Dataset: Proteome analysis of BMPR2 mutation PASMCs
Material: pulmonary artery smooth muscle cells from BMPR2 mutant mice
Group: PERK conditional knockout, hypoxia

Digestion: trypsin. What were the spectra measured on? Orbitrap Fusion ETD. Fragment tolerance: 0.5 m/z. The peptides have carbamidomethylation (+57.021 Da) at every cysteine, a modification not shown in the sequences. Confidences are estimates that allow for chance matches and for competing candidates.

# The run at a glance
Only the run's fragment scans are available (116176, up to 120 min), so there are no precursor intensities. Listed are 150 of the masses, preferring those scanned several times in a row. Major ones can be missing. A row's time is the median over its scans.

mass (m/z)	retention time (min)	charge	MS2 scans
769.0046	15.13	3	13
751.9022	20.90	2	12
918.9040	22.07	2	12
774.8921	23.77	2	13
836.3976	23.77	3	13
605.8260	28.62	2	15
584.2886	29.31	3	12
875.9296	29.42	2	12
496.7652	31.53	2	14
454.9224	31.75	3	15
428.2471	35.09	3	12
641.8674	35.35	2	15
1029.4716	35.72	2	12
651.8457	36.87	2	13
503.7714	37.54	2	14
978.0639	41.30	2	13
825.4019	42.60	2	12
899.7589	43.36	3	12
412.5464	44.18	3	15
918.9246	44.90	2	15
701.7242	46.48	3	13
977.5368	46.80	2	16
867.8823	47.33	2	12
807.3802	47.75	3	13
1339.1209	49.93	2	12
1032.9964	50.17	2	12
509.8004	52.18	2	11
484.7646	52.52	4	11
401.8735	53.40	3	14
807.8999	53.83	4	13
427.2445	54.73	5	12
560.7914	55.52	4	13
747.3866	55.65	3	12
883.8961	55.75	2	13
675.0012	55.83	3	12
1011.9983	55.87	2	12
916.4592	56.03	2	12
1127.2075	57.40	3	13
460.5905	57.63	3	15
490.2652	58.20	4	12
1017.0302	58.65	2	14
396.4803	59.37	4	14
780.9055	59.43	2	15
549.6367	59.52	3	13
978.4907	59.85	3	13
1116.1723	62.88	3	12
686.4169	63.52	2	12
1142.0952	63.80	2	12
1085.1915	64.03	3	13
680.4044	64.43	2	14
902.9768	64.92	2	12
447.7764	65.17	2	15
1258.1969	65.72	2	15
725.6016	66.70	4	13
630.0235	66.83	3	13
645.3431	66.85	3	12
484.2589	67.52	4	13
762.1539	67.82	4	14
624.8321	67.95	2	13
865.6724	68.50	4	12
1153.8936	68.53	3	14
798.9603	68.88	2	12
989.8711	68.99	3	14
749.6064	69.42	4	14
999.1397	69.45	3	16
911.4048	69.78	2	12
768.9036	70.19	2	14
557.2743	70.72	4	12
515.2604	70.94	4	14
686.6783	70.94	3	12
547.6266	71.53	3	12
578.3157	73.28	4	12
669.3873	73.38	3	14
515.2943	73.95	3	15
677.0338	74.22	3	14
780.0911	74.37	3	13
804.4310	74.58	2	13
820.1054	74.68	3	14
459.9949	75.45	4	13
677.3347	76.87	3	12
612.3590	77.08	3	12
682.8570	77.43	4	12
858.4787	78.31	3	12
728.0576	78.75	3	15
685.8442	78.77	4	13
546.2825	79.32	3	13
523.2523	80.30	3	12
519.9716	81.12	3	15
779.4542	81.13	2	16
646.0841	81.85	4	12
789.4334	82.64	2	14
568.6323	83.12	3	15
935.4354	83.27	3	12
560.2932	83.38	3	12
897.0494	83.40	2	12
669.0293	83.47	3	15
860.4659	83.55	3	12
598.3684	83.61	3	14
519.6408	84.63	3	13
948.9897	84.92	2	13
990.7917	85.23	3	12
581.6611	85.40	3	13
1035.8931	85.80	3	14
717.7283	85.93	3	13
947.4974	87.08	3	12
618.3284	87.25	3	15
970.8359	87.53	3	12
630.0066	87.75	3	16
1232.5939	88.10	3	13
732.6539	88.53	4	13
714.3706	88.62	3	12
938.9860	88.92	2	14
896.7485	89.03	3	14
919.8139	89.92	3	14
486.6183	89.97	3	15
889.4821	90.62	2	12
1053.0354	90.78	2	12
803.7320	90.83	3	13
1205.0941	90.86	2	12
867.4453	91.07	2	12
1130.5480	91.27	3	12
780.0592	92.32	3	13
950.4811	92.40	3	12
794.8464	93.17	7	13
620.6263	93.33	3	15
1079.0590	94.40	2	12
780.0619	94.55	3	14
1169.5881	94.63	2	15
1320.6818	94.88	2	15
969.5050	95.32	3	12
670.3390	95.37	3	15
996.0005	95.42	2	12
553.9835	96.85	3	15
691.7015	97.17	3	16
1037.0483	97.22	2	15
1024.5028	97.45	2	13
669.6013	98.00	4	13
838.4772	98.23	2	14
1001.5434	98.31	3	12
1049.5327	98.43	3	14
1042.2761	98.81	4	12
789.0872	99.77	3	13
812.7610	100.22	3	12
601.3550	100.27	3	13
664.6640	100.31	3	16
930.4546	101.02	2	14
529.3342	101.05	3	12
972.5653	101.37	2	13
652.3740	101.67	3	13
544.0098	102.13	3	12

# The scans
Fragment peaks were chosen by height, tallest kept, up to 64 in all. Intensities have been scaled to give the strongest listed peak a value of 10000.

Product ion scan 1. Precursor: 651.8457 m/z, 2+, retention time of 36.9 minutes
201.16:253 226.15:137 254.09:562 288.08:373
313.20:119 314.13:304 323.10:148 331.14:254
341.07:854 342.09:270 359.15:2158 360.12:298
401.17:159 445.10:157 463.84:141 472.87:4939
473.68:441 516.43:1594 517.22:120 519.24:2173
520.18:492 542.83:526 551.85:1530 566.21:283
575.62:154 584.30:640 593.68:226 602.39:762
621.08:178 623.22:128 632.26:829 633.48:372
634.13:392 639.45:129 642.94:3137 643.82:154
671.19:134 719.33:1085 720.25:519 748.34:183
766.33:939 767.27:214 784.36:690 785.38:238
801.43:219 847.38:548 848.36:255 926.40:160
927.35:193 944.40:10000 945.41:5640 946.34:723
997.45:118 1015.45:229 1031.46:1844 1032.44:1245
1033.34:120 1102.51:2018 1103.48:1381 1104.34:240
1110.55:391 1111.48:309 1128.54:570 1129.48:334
ID: VTASPQSLCALR [almost certain]
Source protein: Alpha-2-macroglobulin (A2M, Q7SIH1, Bos taurus), a common contaminant
Annotation: y2 +LR 288.08, y4 +CA 519.24, y5 +L 632.26, y6 +S 719.33, y7 +Q 847.38, y8 +P 944.40, y8++ 472.87, y9 +S 1031.46, y9++ 516.43, y10 +A 1102.51, y10++ 551.85, y11++ +T 602.39, b2 +VT 201.16, b6 584.30, b8 +SL 784.36, b10 +CA 1015.45, b11 +L 1128.54, b3-H2O 254.09, b4-H2O 341.07, b6-H2O 566.21, b8-H2O 766.33, b10-H2O 997.45, b11-H2O 1110.55, a4 331.14, b4 or y3 359.15, p-H2O++ 642.94, y4 isotope 520.18, y6 isotope 720.25, b8 isotope 785.38, y7 isotope 848.36, y8 isotope 945.41, y9 isotope 1032.44, y10 isotope 1103.48, b11 isotope 1129.48

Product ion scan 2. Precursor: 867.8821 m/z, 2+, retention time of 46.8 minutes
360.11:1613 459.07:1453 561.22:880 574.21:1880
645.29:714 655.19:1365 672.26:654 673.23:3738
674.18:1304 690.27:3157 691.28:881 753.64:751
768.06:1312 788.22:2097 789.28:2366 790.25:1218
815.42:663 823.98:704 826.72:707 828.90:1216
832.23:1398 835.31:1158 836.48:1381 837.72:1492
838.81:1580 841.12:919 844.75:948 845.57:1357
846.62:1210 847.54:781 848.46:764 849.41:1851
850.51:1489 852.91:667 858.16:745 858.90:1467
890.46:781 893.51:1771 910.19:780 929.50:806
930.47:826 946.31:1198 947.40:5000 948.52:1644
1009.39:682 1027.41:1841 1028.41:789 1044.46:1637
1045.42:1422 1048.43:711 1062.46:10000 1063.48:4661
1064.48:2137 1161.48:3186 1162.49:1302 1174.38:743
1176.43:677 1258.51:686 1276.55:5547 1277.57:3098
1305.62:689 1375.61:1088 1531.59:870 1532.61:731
ID: DDEVDVDGTVEEDLGK [almost certain]
Source protein: Endoplasmin (Hsp90b1, P08113)
Annotation: y5 561.22, y6 +E 690.27, y7 +V 789.28, y8 +T 890.46, y9 +G 947.40, y10 +D 1062.46, y11 +V 1161.48, y12 +D 1276.55, y13 +V 1375.61, b3 +DDE 360.11, b4 +V 459.07, b5 +D 574.21, b6 +V 673.23, b7 +D 788.22, b9 +GT 946.31, b11 +VE 1174.38, b14 +EDL 1531.59, y6-H2O 672.26, y9-H2O 929.50, y9-NH3 930.47, y10-H2O 1044.46, y12-H2O 1258.51, b6-H2O 655.19, b10-H2O 1027.41, a6 645.29, p-H2O++ 858.90, b6 isotope 674.18, y6 isotope 691.28, y7 isotope 790.25, y9 isotope 948.52, b10-H2O isotope 1028.41, y10 isotope 1063.48, y11 isotope 1162.49, y12 isotope 1277.57, b14 isotope 1532.61

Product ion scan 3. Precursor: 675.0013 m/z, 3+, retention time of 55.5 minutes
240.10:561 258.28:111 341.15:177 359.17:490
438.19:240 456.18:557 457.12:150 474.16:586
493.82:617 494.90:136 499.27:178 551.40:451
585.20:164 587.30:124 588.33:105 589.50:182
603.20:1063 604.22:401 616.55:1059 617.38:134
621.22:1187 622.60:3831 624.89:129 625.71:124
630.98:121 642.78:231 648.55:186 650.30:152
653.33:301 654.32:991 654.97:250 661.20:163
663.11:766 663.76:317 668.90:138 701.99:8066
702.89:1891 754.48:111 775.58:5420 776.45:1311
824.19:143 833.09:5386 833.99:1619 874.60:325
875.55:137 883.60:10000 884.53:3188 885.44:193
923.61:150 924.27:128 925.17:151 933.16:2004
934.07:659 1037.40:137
ID: GTVTDFPGFDGRADAEVLR [almost certain]
Source protein: Annexin A5 (Anxa5, P48036)
Annotation: y9++ 493.82, y10++ +D 551.40, y12++ +GF 653.33, y13++ +P 701.99, y14++ +F 775.58, y15++ +D 833.09, y16++ +T 883.60, y17++ +V 933.16, y17+++ 622.60, b4 359.17, b5 +D 474.16, b6 +F 621.22, b10 1037.40, y16-H2O++ 874.60, b3-H2O 240.10, b5-H2O 456.18, b6-H2O 603.20, b5-H2O isotope 457.12, b6-H2O isotope 604.22

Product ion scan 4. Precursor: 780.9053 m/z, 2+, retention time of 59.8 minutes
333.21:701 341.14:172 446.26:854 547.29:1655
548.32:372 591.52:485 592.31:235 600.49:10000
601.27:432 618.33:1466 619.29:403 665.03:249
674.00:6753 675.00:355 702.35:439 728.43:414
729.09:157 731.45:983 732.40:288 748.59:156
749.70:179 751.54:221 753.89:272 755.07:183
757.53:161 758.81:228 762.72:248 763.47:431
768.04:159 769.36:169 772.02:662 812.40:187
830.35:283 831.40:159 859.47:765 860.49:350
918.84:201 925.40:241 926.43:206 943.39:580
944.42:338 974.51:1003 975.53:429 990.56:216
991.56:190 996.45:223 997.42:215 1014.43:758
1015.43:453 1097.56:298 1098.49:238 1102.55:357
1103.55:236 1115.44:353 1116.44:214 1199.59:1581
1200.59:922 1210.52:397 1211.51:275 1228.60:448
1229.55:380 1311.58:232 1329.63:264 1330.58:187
ID: VDFPQDQLATLTGR [almost certain]
Source protein: Malate dehydrogenase, mitochondrial (Mdh2, P08249)
Annotation: y3 +TGR 333.21, y4 +L 446.26, y5 +T 547.29, y6 +A 618.33, y7 +L 731.45, y8 +Q 859.47, y9 +D 974.51, y10 +Q 1102.55, y11 +P 1199.59, y11++ 600.49, y12++ +F 674.00, b6 702.35, b7 +Q 830.35, b8 +L 943.39, b9 +A 1014.43, b10 +T 1115.44, b11 +L 1228.60, b7-H2O 812.40, b8-H2O 925.40, b9-H2O 996.45, b10-H2O 1097.56, b11-H2O 1210.52, b12-H2O 1311.58, p-H2O++ 772.02, y5 isotope 548.32, y6 isotope 619.29, y7 isotope 732.40, b7 isotope 831.40, y8 isotope 860.49, b8 isotope 944.42, y9 isotope 975.53, b9 isotope 1015.43, y10 isotope 1103.55, b10 isotope 1116.44, y11 isotope 1200.59, b11 isotope 1229.55

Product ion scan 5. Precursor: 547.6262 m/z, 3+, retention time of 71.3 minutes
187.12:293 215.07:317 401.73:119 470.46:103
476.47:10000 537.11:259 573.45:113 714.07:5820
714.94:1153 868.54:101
ID: DVPALEITHTFLER [about even]
Source protein: Amine oxidase [flavin-containing] A (Maoa, Q64133), if the peptide is right
Annotation: y12++ 714.07, y12+++ 476.47, b2 +DV 215.07, a2 187.12

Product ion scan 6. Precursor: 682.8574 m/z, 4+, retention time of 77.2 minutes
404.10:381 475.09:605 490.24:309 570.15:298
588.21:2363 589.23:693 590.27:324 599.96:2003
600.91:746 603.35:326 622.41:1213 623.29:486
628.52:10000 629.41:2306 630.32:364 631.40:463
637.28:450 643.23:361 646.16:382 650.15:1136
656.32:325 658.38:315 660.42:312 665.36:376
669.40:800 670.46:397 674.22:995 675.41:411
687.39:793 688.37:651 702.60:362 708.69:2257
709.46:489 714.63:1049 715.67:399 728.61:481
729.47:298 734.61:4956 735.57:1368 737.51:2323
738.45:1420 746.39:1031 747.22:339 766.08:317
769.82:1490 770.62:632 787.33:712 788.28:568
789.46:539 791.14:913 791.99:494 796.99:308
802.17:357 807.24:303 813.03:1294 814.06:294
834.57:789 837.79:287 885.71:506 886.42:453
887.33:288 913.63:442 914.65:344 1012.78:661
ID: GGCEAIVDTGTSLLVGPVEEVKELQK [highly likely]
Source protein: Cathepsin D (Ctsd, P18242)
Annotation: y10++ 599.96, y11++ +G 628.52, y13++ +LV 734.61, y14++ +L 791.14, y20+++ 714.63, b4 404.10, b5 +A 475.09, b6 +I 588.21, b7 +V 687.39, b15++ 737.51, b13-H2O++ 622.41, b6 isotope 589.23

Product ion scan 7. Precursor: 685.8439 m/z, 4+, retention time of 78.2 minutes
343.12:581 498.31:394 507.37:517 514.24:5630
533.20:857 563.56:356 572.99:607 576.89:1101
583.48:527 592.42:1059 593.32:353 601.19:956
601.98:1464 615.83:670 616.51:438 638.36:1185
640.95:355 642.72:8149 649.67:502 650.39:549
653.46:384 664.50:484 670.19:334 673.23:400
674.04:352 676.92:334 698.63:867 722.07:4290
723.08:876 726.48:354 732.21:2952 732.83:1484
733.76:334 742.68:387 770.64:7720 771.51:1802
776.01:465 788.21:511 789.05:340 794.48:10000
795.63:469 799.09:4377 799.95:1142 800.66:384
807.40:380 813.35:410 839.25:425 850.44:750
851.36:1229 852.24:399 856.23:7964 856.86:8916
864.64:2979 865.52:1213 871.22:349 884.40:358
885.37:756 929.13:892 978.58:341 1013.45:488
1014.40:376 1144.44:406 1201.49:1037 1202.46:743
ID: SSWWTHVEMGPPDPILGVTEAFKR [almost certain]
Source protein: Aspartate aminotransferase, mitochondrial (Got2, P05202)
Annotation: y5 650.39, y7 +VT 850.44, y13++ 722.07, y14++ +P 770.64, y14+++ 514.24, y15++ +G 799.09, y15+++ 533.20, y16++ +M 864.64, y16+++ 576.89, y17++ +E 929.13, y18++ +V 978.58, y20+++ +TH 732.21, y21+++ +W 794.48, b7 884.40, b8 +E 1013.45, b9 +M 1144.44, b10 +G 1201.49, b10++ 601.19, b3-H2O 343.12, b10-H2O++ 592.42, b12++ or y19+++ 698.63, y22+++ or b23+++ 856.23, b8 isotope 1014.40, b10 isotope 1202.46

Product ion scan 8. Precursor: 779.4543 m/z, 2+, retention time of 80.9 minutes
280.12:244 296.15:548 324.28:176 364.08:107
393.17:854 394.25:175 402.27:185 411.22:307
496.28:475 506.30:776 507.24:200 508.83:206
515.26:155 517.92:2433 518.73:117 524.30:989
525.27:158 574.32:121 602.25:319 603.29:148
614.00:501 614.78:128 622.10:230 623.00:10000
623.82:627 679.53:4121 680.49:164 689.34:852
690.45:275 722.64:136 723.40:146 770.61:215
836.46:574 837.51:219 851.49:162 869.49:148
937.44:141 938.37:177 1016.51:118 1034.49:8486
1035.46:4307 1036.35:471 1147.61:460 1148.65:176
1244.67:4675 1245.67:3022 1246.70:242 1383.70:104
ID: ISLPLPTFSSLNLR [almost certain]
Source protein: Vimentin (Vim, P20152)
Annotation: y4 515.26, y5 +S 602.25, y6 +S 689.34, y7 +F 836.46, y9 +PT 1034.49, y9++ 517.92, y10 +L 1147.61, y11 +P 1244.67, y11++ 623.00, y12++ +L 679.53, b4 411.22, b5 +L 524.30, b8 +PTF 869.49, y9-H2O 1016.51, y9-H2O++ 508.83, y11-H2O++ 614.00, b3-H2O 296.15, b4-H2O 393.17, b5-H2O 506.30, b8-H2O 851.49, a5 496.28, p-H2O++ 770.61, b4-H2O isotope 394.25, b5 isotope 525.27, y6 isotope 690.45, y7 isotope 837.51, y9 isotope 1035.46, y10 isotope 1148.65, y11 isotope 1245.67

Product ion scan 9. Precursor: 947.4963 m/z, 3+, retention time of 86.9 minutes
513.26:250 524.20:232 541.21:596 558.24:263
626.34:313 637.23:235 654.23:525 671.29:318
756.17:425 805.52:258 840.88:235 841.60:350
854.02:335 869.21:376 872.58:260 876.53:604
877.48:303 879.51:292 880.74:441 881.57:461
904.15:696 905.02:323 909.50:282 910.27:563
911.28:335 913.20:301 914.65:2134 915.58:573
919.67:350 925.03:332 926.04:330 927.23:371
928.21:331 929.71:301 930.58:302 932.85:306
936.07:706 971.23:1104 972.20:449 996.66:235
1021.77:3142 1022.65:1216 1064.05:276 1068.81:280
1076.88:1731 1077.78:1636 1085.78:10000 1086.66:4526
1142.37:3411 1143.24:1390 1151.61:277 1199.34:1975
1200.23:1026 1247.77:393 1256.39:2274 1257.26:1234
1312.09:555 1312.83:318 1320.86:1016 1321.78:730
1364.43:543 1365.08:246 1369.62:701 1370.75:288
ID: LSENNIQTIFAVTEEFQPVYKELK [almost certain]
Source protein: Integrin beta-1 (Itgb1, P09055)
Annotation: y7 876.53, y9 +FQ 1151.61, y13++ 805.52, y15++ +FA 914.65, y16++ +I 971.23, y17++ +T 1021.77, y18++ +Q 1085.78, y19++ +I 1142.37, y20++ +N 1199.34, y21++ +N 1256.39, y22++ +E 1320.86, y23++ +S 1364.43, b5 558.24, b6 +I 671.29, b5-NH3 541.21, y18-H2O++ or y18-NH3++ 1076.88, y7 isotope 877.48

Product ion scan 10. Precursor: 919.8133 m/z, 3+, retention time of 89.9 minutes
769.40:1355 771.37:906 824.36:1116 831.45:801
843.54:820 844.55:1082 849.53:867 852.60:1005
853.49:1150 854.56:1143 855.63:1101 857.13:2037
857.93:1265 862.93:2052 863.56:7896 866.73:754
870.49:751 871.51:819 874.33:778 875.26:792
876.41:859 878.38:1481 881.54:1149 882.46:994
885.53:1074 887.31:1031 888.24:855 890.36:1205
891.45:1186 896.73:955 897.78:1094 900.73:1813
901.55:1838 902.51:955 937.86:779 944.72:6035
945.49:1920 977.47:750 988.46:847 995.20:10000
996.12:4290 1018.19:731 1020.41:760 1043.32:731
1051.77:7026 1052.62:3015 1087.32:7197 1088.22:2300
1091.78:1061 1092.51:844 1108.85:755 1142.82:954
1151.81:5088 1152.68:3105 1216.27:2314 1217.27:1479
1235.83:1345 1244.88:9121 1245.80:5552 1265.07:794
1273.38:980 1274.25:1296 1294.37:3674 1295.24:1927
ID: AVVGEEALTSDDLLYLEFLQKFEK [highly likely]
Source protein: V-type proton ATPase subunit B, brain isoform (Atp6v1b2, P62814)
Annotation: y13++ 843.54, y15++ +SD 944.72, y16++ +T 995.20, y17++ +L 1051.77, y18++ +A 1087.32, y19++ +E 1151.81, y20++ +E 1216.27, y21++ +G 1244.88, y22++ +V 1294.37, y22+++ 863.56, b8 769.40, b9 +T 870.49

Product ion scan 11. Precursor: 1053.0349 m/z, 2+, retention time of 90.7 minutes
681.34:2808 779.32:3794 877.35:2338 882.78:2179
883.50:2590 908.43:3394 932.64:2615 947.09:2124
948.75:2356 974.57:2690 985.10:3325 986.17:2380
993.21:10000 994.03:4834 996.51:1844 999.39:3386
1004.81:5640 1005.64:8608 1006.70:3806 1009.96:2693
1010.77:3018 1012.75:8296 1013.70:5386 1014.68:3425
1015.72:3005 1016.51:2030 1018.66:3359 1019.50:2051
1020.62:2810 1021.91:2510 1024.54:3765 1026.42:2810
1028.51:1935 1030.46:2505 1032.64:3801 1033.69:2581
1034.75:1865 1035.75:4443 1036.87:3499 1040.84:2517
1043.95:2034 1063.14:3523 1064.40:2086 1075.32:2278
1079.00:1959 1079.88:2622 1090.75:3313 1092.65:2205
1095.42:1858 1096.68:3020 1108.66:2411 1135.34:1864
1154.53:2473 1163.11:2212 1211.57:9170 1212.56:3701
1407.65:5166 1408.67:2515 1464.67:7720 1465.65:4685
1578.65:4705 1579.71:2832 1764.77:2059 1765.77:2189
ID: QIVWNGPVGVFEWEAFAR [almost certain]
Source protein: Phosphoglycerate kinase 1 (Pgk1, P09411)
Annotation: y6 779.32, y7 +E 908.43, y9 +VF 1154.53, y10 +G 1211.57, y12 +PV 1407.65, y13 +G 1464.67, y14 +N 1578.65, y15 +W 1764.77, y16++ +V 932.64, b6-NH3 681.34, b8-NH3 877.35, p-H2O++ 1043.95, y10 isotope 1212.56, y12 isotope 1408.67, y13 isotope 1465.65, y14 isotope 1579.71, y15 isotope 1765.77

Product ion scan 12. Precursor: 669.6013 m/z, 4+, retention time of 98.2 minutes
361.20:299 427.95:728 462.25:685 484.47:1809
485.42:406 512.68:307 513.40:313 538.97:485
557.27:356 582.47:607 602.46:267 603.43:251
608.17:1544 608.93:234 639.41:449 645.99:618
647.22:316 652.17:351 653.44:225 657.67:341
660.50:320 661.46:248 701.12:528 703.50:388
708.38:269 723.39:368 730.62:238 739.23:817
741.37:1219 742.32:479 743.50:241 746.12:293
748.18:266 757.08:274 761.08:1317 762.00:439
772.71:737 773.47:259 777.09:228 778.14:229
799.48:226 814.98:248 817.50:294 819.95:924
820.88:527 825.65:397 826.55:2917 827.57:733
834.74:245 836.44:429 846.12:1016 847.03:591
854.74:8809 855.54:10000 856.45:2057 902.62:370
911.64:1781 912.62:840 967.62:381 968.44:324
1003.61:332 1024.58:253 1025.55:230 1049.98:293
ID: SLQDIIAILGMDELSEEDKLTVSR [almost certain]
Source protein: ATP synthase F(1) complex catalytic subunit beta, mitochondrial (Atp5f1b, P56480)
Annotation: y3 +VSR 361.20, y4 +T 462.25, y13++ 761.08, y14++ +M 826.55, y15++ +G 854.74, y16++ +L 911.64, y16+++ 608.17, b7 741.37, b9 +IL 967.62, b9++ 484.47, b10 +G 1024.58, y15-H2O++ 846.12, y22-H2O+++ 819.95, b7 isotope 742.32

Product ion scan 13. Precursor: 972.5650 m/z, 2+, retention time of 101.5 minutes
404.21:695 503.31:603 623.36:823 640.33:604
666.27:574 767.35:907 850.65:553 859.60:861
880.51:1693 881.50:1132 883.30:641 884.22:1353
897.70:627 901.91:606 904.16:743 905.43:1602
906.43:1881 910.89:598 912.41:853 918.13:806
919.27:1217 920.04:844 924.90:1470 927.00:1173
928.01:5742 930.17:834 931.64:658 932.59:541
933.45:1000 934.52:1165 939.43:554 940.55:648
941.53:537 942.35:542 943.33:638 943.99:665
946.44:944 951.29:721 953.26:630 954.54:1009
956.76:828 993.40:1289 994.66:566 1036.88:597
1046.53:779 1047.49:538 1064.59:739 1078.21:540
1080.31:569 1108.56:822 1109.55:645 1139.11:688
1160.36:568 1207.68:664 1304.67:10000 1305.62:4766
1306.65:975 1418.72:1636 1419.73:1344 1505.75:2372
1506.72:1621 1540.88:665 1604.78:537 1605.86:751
ID: LLIVSNPVDILTYVAWK [almost certain]
Source protein: L-lactate dehydrogenase A chain (Ldha, P06151)
Annotation: y3 +AWK 404.21, y4 +V 503.31, y5 +Y 666.27, y6 +T 767.35, y7 +L 880.51, y8 +I 993.40, y9 +D 1108.56, y10 +V 1207.68, y11 +P 1304.67, y12 +N 1418.72, y13 +S 1505.75, y14 +V 1604.78, y15++ +I 859.60, b6 640.33, b10 1064.59, b14 1540.88, b6-NH3 623.36, b9-H2O 933.45, b9-NH3 934.52, b10-H2O 1046.53, y7 isotope 881.50, y9 isotope 1109.55, y11 isotope 1305.62, y12 isotope 1419.73, y13 isotope 1506.72

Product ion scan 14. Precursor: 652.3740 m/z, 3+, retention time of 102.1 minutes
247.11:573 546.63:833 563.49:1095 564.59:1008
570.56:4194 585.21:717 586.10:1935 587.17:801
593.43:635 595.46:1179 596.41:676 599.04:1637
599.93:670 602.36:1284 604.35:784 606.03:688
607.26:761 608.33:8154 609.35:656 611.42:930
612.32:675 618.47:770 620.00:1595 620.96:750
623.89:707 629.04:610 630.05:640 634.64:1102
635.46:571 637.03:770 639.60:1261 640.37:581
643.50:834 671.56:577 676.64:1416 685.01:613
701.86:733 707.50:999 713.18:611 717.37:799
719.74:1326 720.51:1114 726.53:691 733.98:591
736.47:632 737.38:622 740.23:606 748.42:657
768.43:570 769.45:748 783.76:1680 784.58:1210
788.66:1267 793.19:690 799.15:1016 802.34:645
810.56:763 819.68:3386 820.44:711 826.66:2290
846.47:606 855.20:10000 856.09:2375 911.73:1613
ID: QAVITKELIEIISGAAALD [almost certain]
Source protein: ATP synthase F(1) complex subunit gamma, mitochondrial (Atp5f1c, Q91VR2)
Annotation: y2 +LD 247.11, y7 604.35, y8 +I 717.37, b10++ 563.49, b11++ +I 620.00, b12++ +I 676.64, b13++ +S 719.74, b14++ +G 748.42, b16++ +AA 819.68, b17++ +A 855.20, b18++ +L 911.73

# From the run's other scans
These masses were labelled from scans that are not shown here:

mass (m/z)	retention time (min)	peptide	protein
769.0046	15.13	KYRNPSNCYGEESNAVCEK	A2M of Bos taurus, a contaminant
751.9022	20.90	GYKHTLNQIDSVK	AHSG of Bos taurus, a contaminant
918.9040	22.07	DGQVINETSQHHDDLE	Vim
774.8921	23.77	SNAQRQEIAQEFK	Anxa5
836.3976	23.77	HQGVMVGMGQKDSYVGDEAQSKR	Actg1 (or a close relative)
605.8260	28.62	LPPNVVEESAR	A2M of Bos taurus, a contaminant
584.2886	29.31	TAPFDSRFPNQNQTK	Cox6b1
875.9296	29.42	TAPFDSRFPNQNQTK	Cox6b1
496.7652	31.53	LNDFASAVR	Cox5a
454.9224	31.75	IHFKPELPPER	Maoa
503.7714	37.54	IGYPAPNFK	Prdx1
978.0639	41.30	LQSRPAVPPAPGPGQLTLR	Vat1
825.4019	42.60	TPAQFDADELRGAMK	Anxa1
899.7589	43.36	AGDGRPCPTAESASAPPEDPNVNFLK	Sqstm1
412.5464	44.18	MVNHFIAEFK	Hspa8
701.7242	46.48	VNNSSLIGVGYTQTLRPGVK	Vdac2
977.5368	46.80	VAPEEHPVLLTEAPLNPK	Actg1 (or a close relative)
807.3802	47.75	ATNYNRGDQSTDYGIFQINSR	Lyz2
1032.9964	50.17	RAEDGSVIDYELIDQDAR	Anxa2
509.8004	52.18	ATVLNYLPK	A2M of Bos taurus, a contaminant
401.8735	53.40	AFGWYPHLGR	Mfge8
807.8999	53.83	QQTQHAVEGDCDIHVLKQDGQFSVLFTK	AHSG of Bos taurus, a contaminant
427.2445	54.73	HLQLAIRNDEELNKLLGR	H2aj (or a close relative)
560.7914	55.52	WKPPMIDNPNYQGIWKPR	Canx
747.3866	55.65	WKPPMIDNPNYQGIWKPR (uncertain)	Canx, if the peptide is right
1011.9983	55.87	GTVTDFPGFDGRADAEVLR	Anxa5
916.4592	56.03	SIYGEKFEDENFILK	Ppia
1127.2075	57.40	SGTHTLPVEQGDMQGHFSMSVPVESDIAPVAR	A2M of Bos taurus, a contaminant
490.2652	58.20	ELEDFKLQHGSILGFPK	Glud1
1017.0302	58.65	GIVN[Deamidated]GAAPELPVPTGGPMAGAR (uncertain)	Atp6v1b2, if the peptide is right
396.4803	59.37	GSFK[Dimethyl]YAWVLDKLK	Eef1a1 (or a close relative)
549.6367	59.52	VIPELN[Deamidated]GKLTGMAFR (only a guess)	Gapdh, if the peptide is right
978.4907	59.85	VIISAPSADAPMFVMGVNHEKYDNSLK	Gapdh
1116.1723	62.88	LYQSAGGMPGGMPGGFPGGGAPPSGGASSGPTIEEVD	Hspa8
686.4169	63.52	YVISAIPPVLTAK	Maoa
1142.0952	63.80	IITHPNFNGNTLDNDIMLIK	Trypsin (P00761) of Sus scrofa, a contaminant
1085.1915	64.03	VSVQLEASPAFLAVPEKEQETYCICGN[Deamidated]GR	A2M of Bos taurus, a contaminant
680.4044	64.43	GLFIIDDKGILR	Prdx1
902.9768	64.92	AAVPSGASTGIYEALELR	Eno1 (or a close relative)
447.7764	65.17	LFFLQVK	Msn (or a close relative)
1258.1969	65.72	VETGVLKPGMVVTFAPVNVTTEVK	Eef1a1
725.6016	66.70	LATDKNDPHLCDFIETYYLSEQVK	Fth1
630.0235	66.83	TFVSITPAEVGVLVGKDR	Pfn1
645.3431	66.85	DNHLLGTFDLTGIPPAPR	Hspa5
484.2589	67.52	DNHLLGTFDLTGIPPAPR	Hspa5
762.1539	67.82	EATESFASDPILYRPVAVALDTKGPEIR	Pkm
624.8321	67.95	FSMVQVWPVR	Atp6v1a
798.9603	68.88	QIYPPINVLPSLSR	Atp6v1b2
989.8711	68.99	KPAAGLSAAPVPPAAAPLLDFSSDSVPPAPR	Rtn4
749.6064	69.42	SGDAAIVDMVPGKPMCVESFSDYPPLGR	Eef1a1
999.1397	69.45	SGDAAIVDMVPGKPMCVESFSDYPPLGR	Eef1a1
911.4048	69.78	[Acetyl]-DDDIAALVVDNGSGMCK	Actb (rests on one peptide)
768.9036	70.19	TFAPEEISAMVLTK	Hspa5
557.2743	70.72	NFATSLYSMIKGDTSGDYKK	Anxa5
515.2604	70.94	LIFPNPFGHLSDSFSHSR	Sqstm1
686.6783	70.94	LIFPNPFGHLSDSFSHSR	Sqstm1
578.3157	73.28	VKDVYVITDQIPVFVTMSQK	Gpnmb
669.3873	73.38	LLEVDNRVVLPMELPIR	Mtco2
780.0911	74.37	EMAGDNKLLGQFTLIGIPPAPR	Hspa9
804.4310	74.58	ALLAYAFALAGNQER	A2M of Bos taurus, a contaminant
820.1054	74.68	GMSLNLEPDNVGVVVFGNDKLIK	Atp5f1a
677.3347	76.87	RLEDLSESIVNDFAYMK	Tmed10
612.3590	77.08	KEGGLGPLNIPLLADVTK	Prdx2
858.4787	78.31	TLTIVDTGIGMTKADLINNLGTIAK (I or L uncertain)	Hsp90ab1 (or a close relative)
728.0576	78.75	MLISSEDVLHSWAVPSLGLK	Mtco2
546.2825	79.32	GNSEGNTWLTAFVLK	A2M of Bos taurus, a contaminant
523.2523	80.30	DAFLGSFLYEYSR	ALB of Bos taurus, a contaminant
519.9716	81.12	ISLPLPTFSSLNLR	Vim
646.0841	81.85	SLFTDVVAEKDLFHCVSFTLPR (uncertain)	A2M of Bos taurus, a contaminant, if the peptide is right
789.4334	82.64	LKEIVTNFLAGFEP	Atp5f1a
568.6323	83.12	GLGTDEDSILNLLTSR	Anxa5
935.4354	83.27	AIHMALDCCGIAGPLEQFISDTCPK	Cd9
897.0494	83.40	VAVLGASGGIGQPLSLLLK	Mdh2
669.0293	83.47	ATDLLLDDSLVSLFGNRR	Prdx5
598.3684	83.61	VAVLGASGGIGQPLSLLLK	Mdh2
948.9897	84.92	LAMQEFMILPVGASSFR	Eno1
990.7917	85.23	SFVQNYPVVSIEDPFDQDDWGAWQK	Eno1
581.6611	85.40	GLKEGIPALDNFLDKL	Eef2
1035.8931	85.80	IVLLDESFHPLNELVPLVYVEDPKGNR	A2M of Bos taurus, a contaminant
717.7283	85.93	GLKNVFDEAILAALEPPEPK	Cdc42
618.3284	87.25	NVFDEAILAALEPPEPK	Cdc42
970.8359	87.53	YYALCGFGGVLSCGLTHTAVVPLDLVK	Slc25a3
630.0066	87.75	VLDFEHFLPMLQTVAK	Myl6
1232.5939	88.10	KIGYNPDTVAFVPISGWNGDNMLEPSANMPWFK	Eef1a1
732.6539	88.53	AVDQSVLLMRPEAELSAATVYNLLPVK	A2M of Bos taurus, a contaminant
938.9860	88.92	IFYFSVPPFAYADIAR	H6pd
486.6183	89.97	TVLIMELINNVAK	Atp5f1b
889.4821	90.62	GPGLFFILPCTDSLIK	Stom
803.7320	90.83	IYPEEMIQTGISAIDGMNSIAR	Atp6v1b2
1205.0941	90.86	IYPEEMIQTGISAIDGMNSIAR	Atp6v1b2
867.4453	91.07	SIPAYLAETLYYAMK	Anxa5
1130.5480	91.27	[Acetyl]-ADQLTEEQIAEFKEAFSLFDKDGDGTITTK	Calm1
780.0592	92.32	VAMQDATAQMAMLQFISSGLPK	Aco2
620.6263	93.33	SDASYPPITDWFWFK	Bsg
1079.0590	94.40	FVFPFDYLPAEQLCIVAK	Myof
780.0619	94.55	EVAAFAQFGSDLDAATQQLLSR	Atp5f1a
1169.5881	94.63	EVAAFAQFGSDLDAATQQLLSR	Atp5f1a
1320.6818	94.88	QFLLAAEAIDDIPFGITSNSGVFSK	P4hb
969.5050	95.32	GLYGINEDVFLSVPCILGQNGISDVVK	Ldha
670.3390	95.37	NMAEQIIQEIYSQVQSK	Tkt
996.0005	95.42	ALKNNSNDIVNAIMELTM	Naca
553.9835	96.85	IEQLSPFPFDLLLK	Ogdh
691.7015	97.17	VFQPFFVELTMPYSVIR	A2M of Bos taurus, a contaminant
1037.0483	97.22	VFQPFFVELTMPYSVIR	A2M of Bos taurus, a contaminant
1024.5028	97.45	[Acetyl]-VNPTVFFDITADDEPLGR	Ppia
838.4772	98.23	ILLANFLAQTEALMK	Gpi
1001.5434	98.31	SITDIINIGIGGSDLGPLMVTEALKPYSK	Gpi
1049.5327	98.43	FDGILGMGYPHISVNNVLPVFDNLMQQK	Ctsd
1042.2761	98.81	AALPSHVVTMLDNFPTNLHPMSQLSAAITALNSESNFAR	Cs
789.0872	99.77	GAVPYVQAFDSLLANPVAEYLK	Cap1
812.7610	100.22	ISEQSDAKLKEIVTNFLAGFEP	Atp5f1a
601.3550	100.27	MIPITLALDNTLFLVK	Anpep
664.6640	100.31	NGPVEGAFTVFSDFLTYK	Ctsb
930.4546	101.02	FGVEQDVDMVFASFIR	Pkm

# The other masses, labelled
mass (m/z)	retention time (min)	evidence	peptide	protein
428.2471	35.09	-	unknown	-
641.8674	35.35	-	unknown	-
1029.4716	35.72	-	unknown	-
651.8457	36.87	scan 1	VTASPQSLCALR	A2M of Bos taurus, a contaminant
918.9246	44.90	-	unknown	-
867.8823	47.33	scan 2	DDEVDVDGTVEEDLGK	Hsp90b1
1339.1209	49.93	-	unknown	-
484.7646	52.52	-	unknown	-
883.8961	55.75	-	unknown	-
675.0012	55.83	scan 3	GTVTDFPGFDGRADAEVLR	Anxa5
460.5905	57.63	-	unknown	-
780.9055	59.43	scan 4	VDFPQDQLATLTGR	Mdh2
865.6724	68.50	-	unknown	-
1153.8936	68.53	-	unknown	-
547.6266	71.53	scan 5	DVPALEITHTFLER (uncertain)	Maoa, if the peptide is right
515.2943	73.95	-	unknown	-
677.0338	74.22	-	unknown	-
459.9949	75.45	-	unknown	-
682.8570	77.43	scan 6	GGCEAIVDTGTSLLVGPVEEVKELQK	Ctsd
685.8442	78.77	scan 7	SSWWTHVEMGPPDPILGVTEAFKR	Got2
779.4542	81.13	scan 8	ISLPLPTFSSLNLR	Vim
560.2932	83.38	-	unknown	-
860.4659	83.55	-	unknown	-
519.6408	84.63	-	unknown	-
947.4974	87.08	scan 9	LSENNIQTIFAVTEEFQPVYKELK	Itgb1
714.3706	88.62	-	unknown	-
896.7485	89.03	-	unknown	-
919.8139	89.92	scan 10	AVVGEEALTSDDLLYLEFLQKFEK	Atp6v1b2
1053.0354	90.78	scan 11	QIVWNGPVGVFEWEAFAR	Pgk1
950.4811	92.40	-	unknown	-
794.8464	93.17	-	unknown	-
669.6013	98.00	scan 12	SLQDIIAILGMDELSEEDKLTVSR	Atp5f1b
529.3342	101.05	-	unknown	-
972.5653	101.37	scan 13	LLIVSNPVDILTYVAWK	Ldha
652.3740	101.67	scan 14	QAVITKELIEIISGAAALD	Atp5f1c
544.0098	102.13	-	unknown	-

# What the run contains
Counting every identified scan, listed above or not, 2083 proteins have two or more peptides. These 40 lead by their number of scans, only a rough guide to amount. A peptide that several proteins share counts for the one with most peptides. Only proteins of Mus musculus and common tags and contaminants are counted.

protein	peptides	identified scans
Alpha-2-macroglobulin (A2M, Q7SIH1, Bos taurus), a common contaminant	116	1303
Actin, cytoplasmic 2 (Actg1, P63260)	47	861
Myosin-9 (Myh9, Q8VDD5)	188	791
Peroxiredoxin-1 (Prdx1, P35700)	29	644
Vimentin (Vim, P20152)	73	630
Pyruvate kinase PKM (Pkm, P52480)	59	587
Glyceraldehyde-3-phosphate dehydrogenase (Gapdh, P16858)	38	569
Elongation factor 1-alpha 1 (Eef1a1, P10126)	40	557
Endoplasmic reticulum chaperone BiP (Hspa5, P20029)	56	518
ATP synthase F(1) complex catalytic subunit beta, mitochondrial (Atp5f1b, P56480)	39	515
Annexin A2 (Anxa2, P07356)	39	443
Albumin (ALB, P02769, Bos taurus), a common contaminant	68	428
Protein disulfide-isomerase (P4hb, P09103)	57	408
Alpha-enolase (Eno1, P17182)	48	396
Annexin A5 (Anxa5, P48036)	45	384
ATP synthase F(1) complex subunit alpha, mitochondrial (Atp5f1a, Q03265)	48	361
Filamin-A (Flna, Q8BTM8)	111	360
Moesin (Msn, P26041)	71	356
Histone H4 (H4c1, P62806)	18	331
Heat shock cognate 71 kDa protein (Hspa8, P63017)	51	329
Endoplasmin (Hsp90b1, P08113)	60	323
Prolow-density lipoprotein receptor-related protein 1 (Lrp1, Q91ZX7)	108	307
Protein disulfide-isomerase A3 (Pdia3, P27773)	46	304
Histone H2B type 1-C/E/G (H2bc4, Q6ZWY9) (or a close relative)	14	304
Elongation factor 2 (Eef2, P58252)	53	295
Stress-70 protein, mitochondrial (Hspa9, P38647)	46	294
Annexin A1 (Anxa1, P10107)	41	289
Calreticulin (Calr, P14211)	40	269
Annexin A6 (Anxa6, P14824)	50	256
Prelamin-A/C (Lmna, P48678)	65	245
Myoferlin (Myof, Q69ZN7)	82	244
Cytoplasmic dynein 1 heavy chain 1 (Dync1h1, Q9JHU4)	109	242
Malate dehydrogenase, mitochondrial (Mdh2, P08249)	30	242
Heat shock protein HSP 90-beta (Hsp90ab1, P11499)	48	239
Plectin (Plec, Q9QXS1)	123	235
ADP/ATP translocase 2 (Slc25a5, P51881)	31	232
V-type proton ATPase catalytic subunit A (Atp6v1a, P50516)	35	229
Fructose-bisphosphate aldolase A (Aldoa, P05064)	38	222
Sodium/potassium-transporting ATPase subunit alpha-1 (Atp1a1, Q8VDN2)	51	221
60 kDa heat shock protein, mitochondrial (Hspd1, P63038)	49	220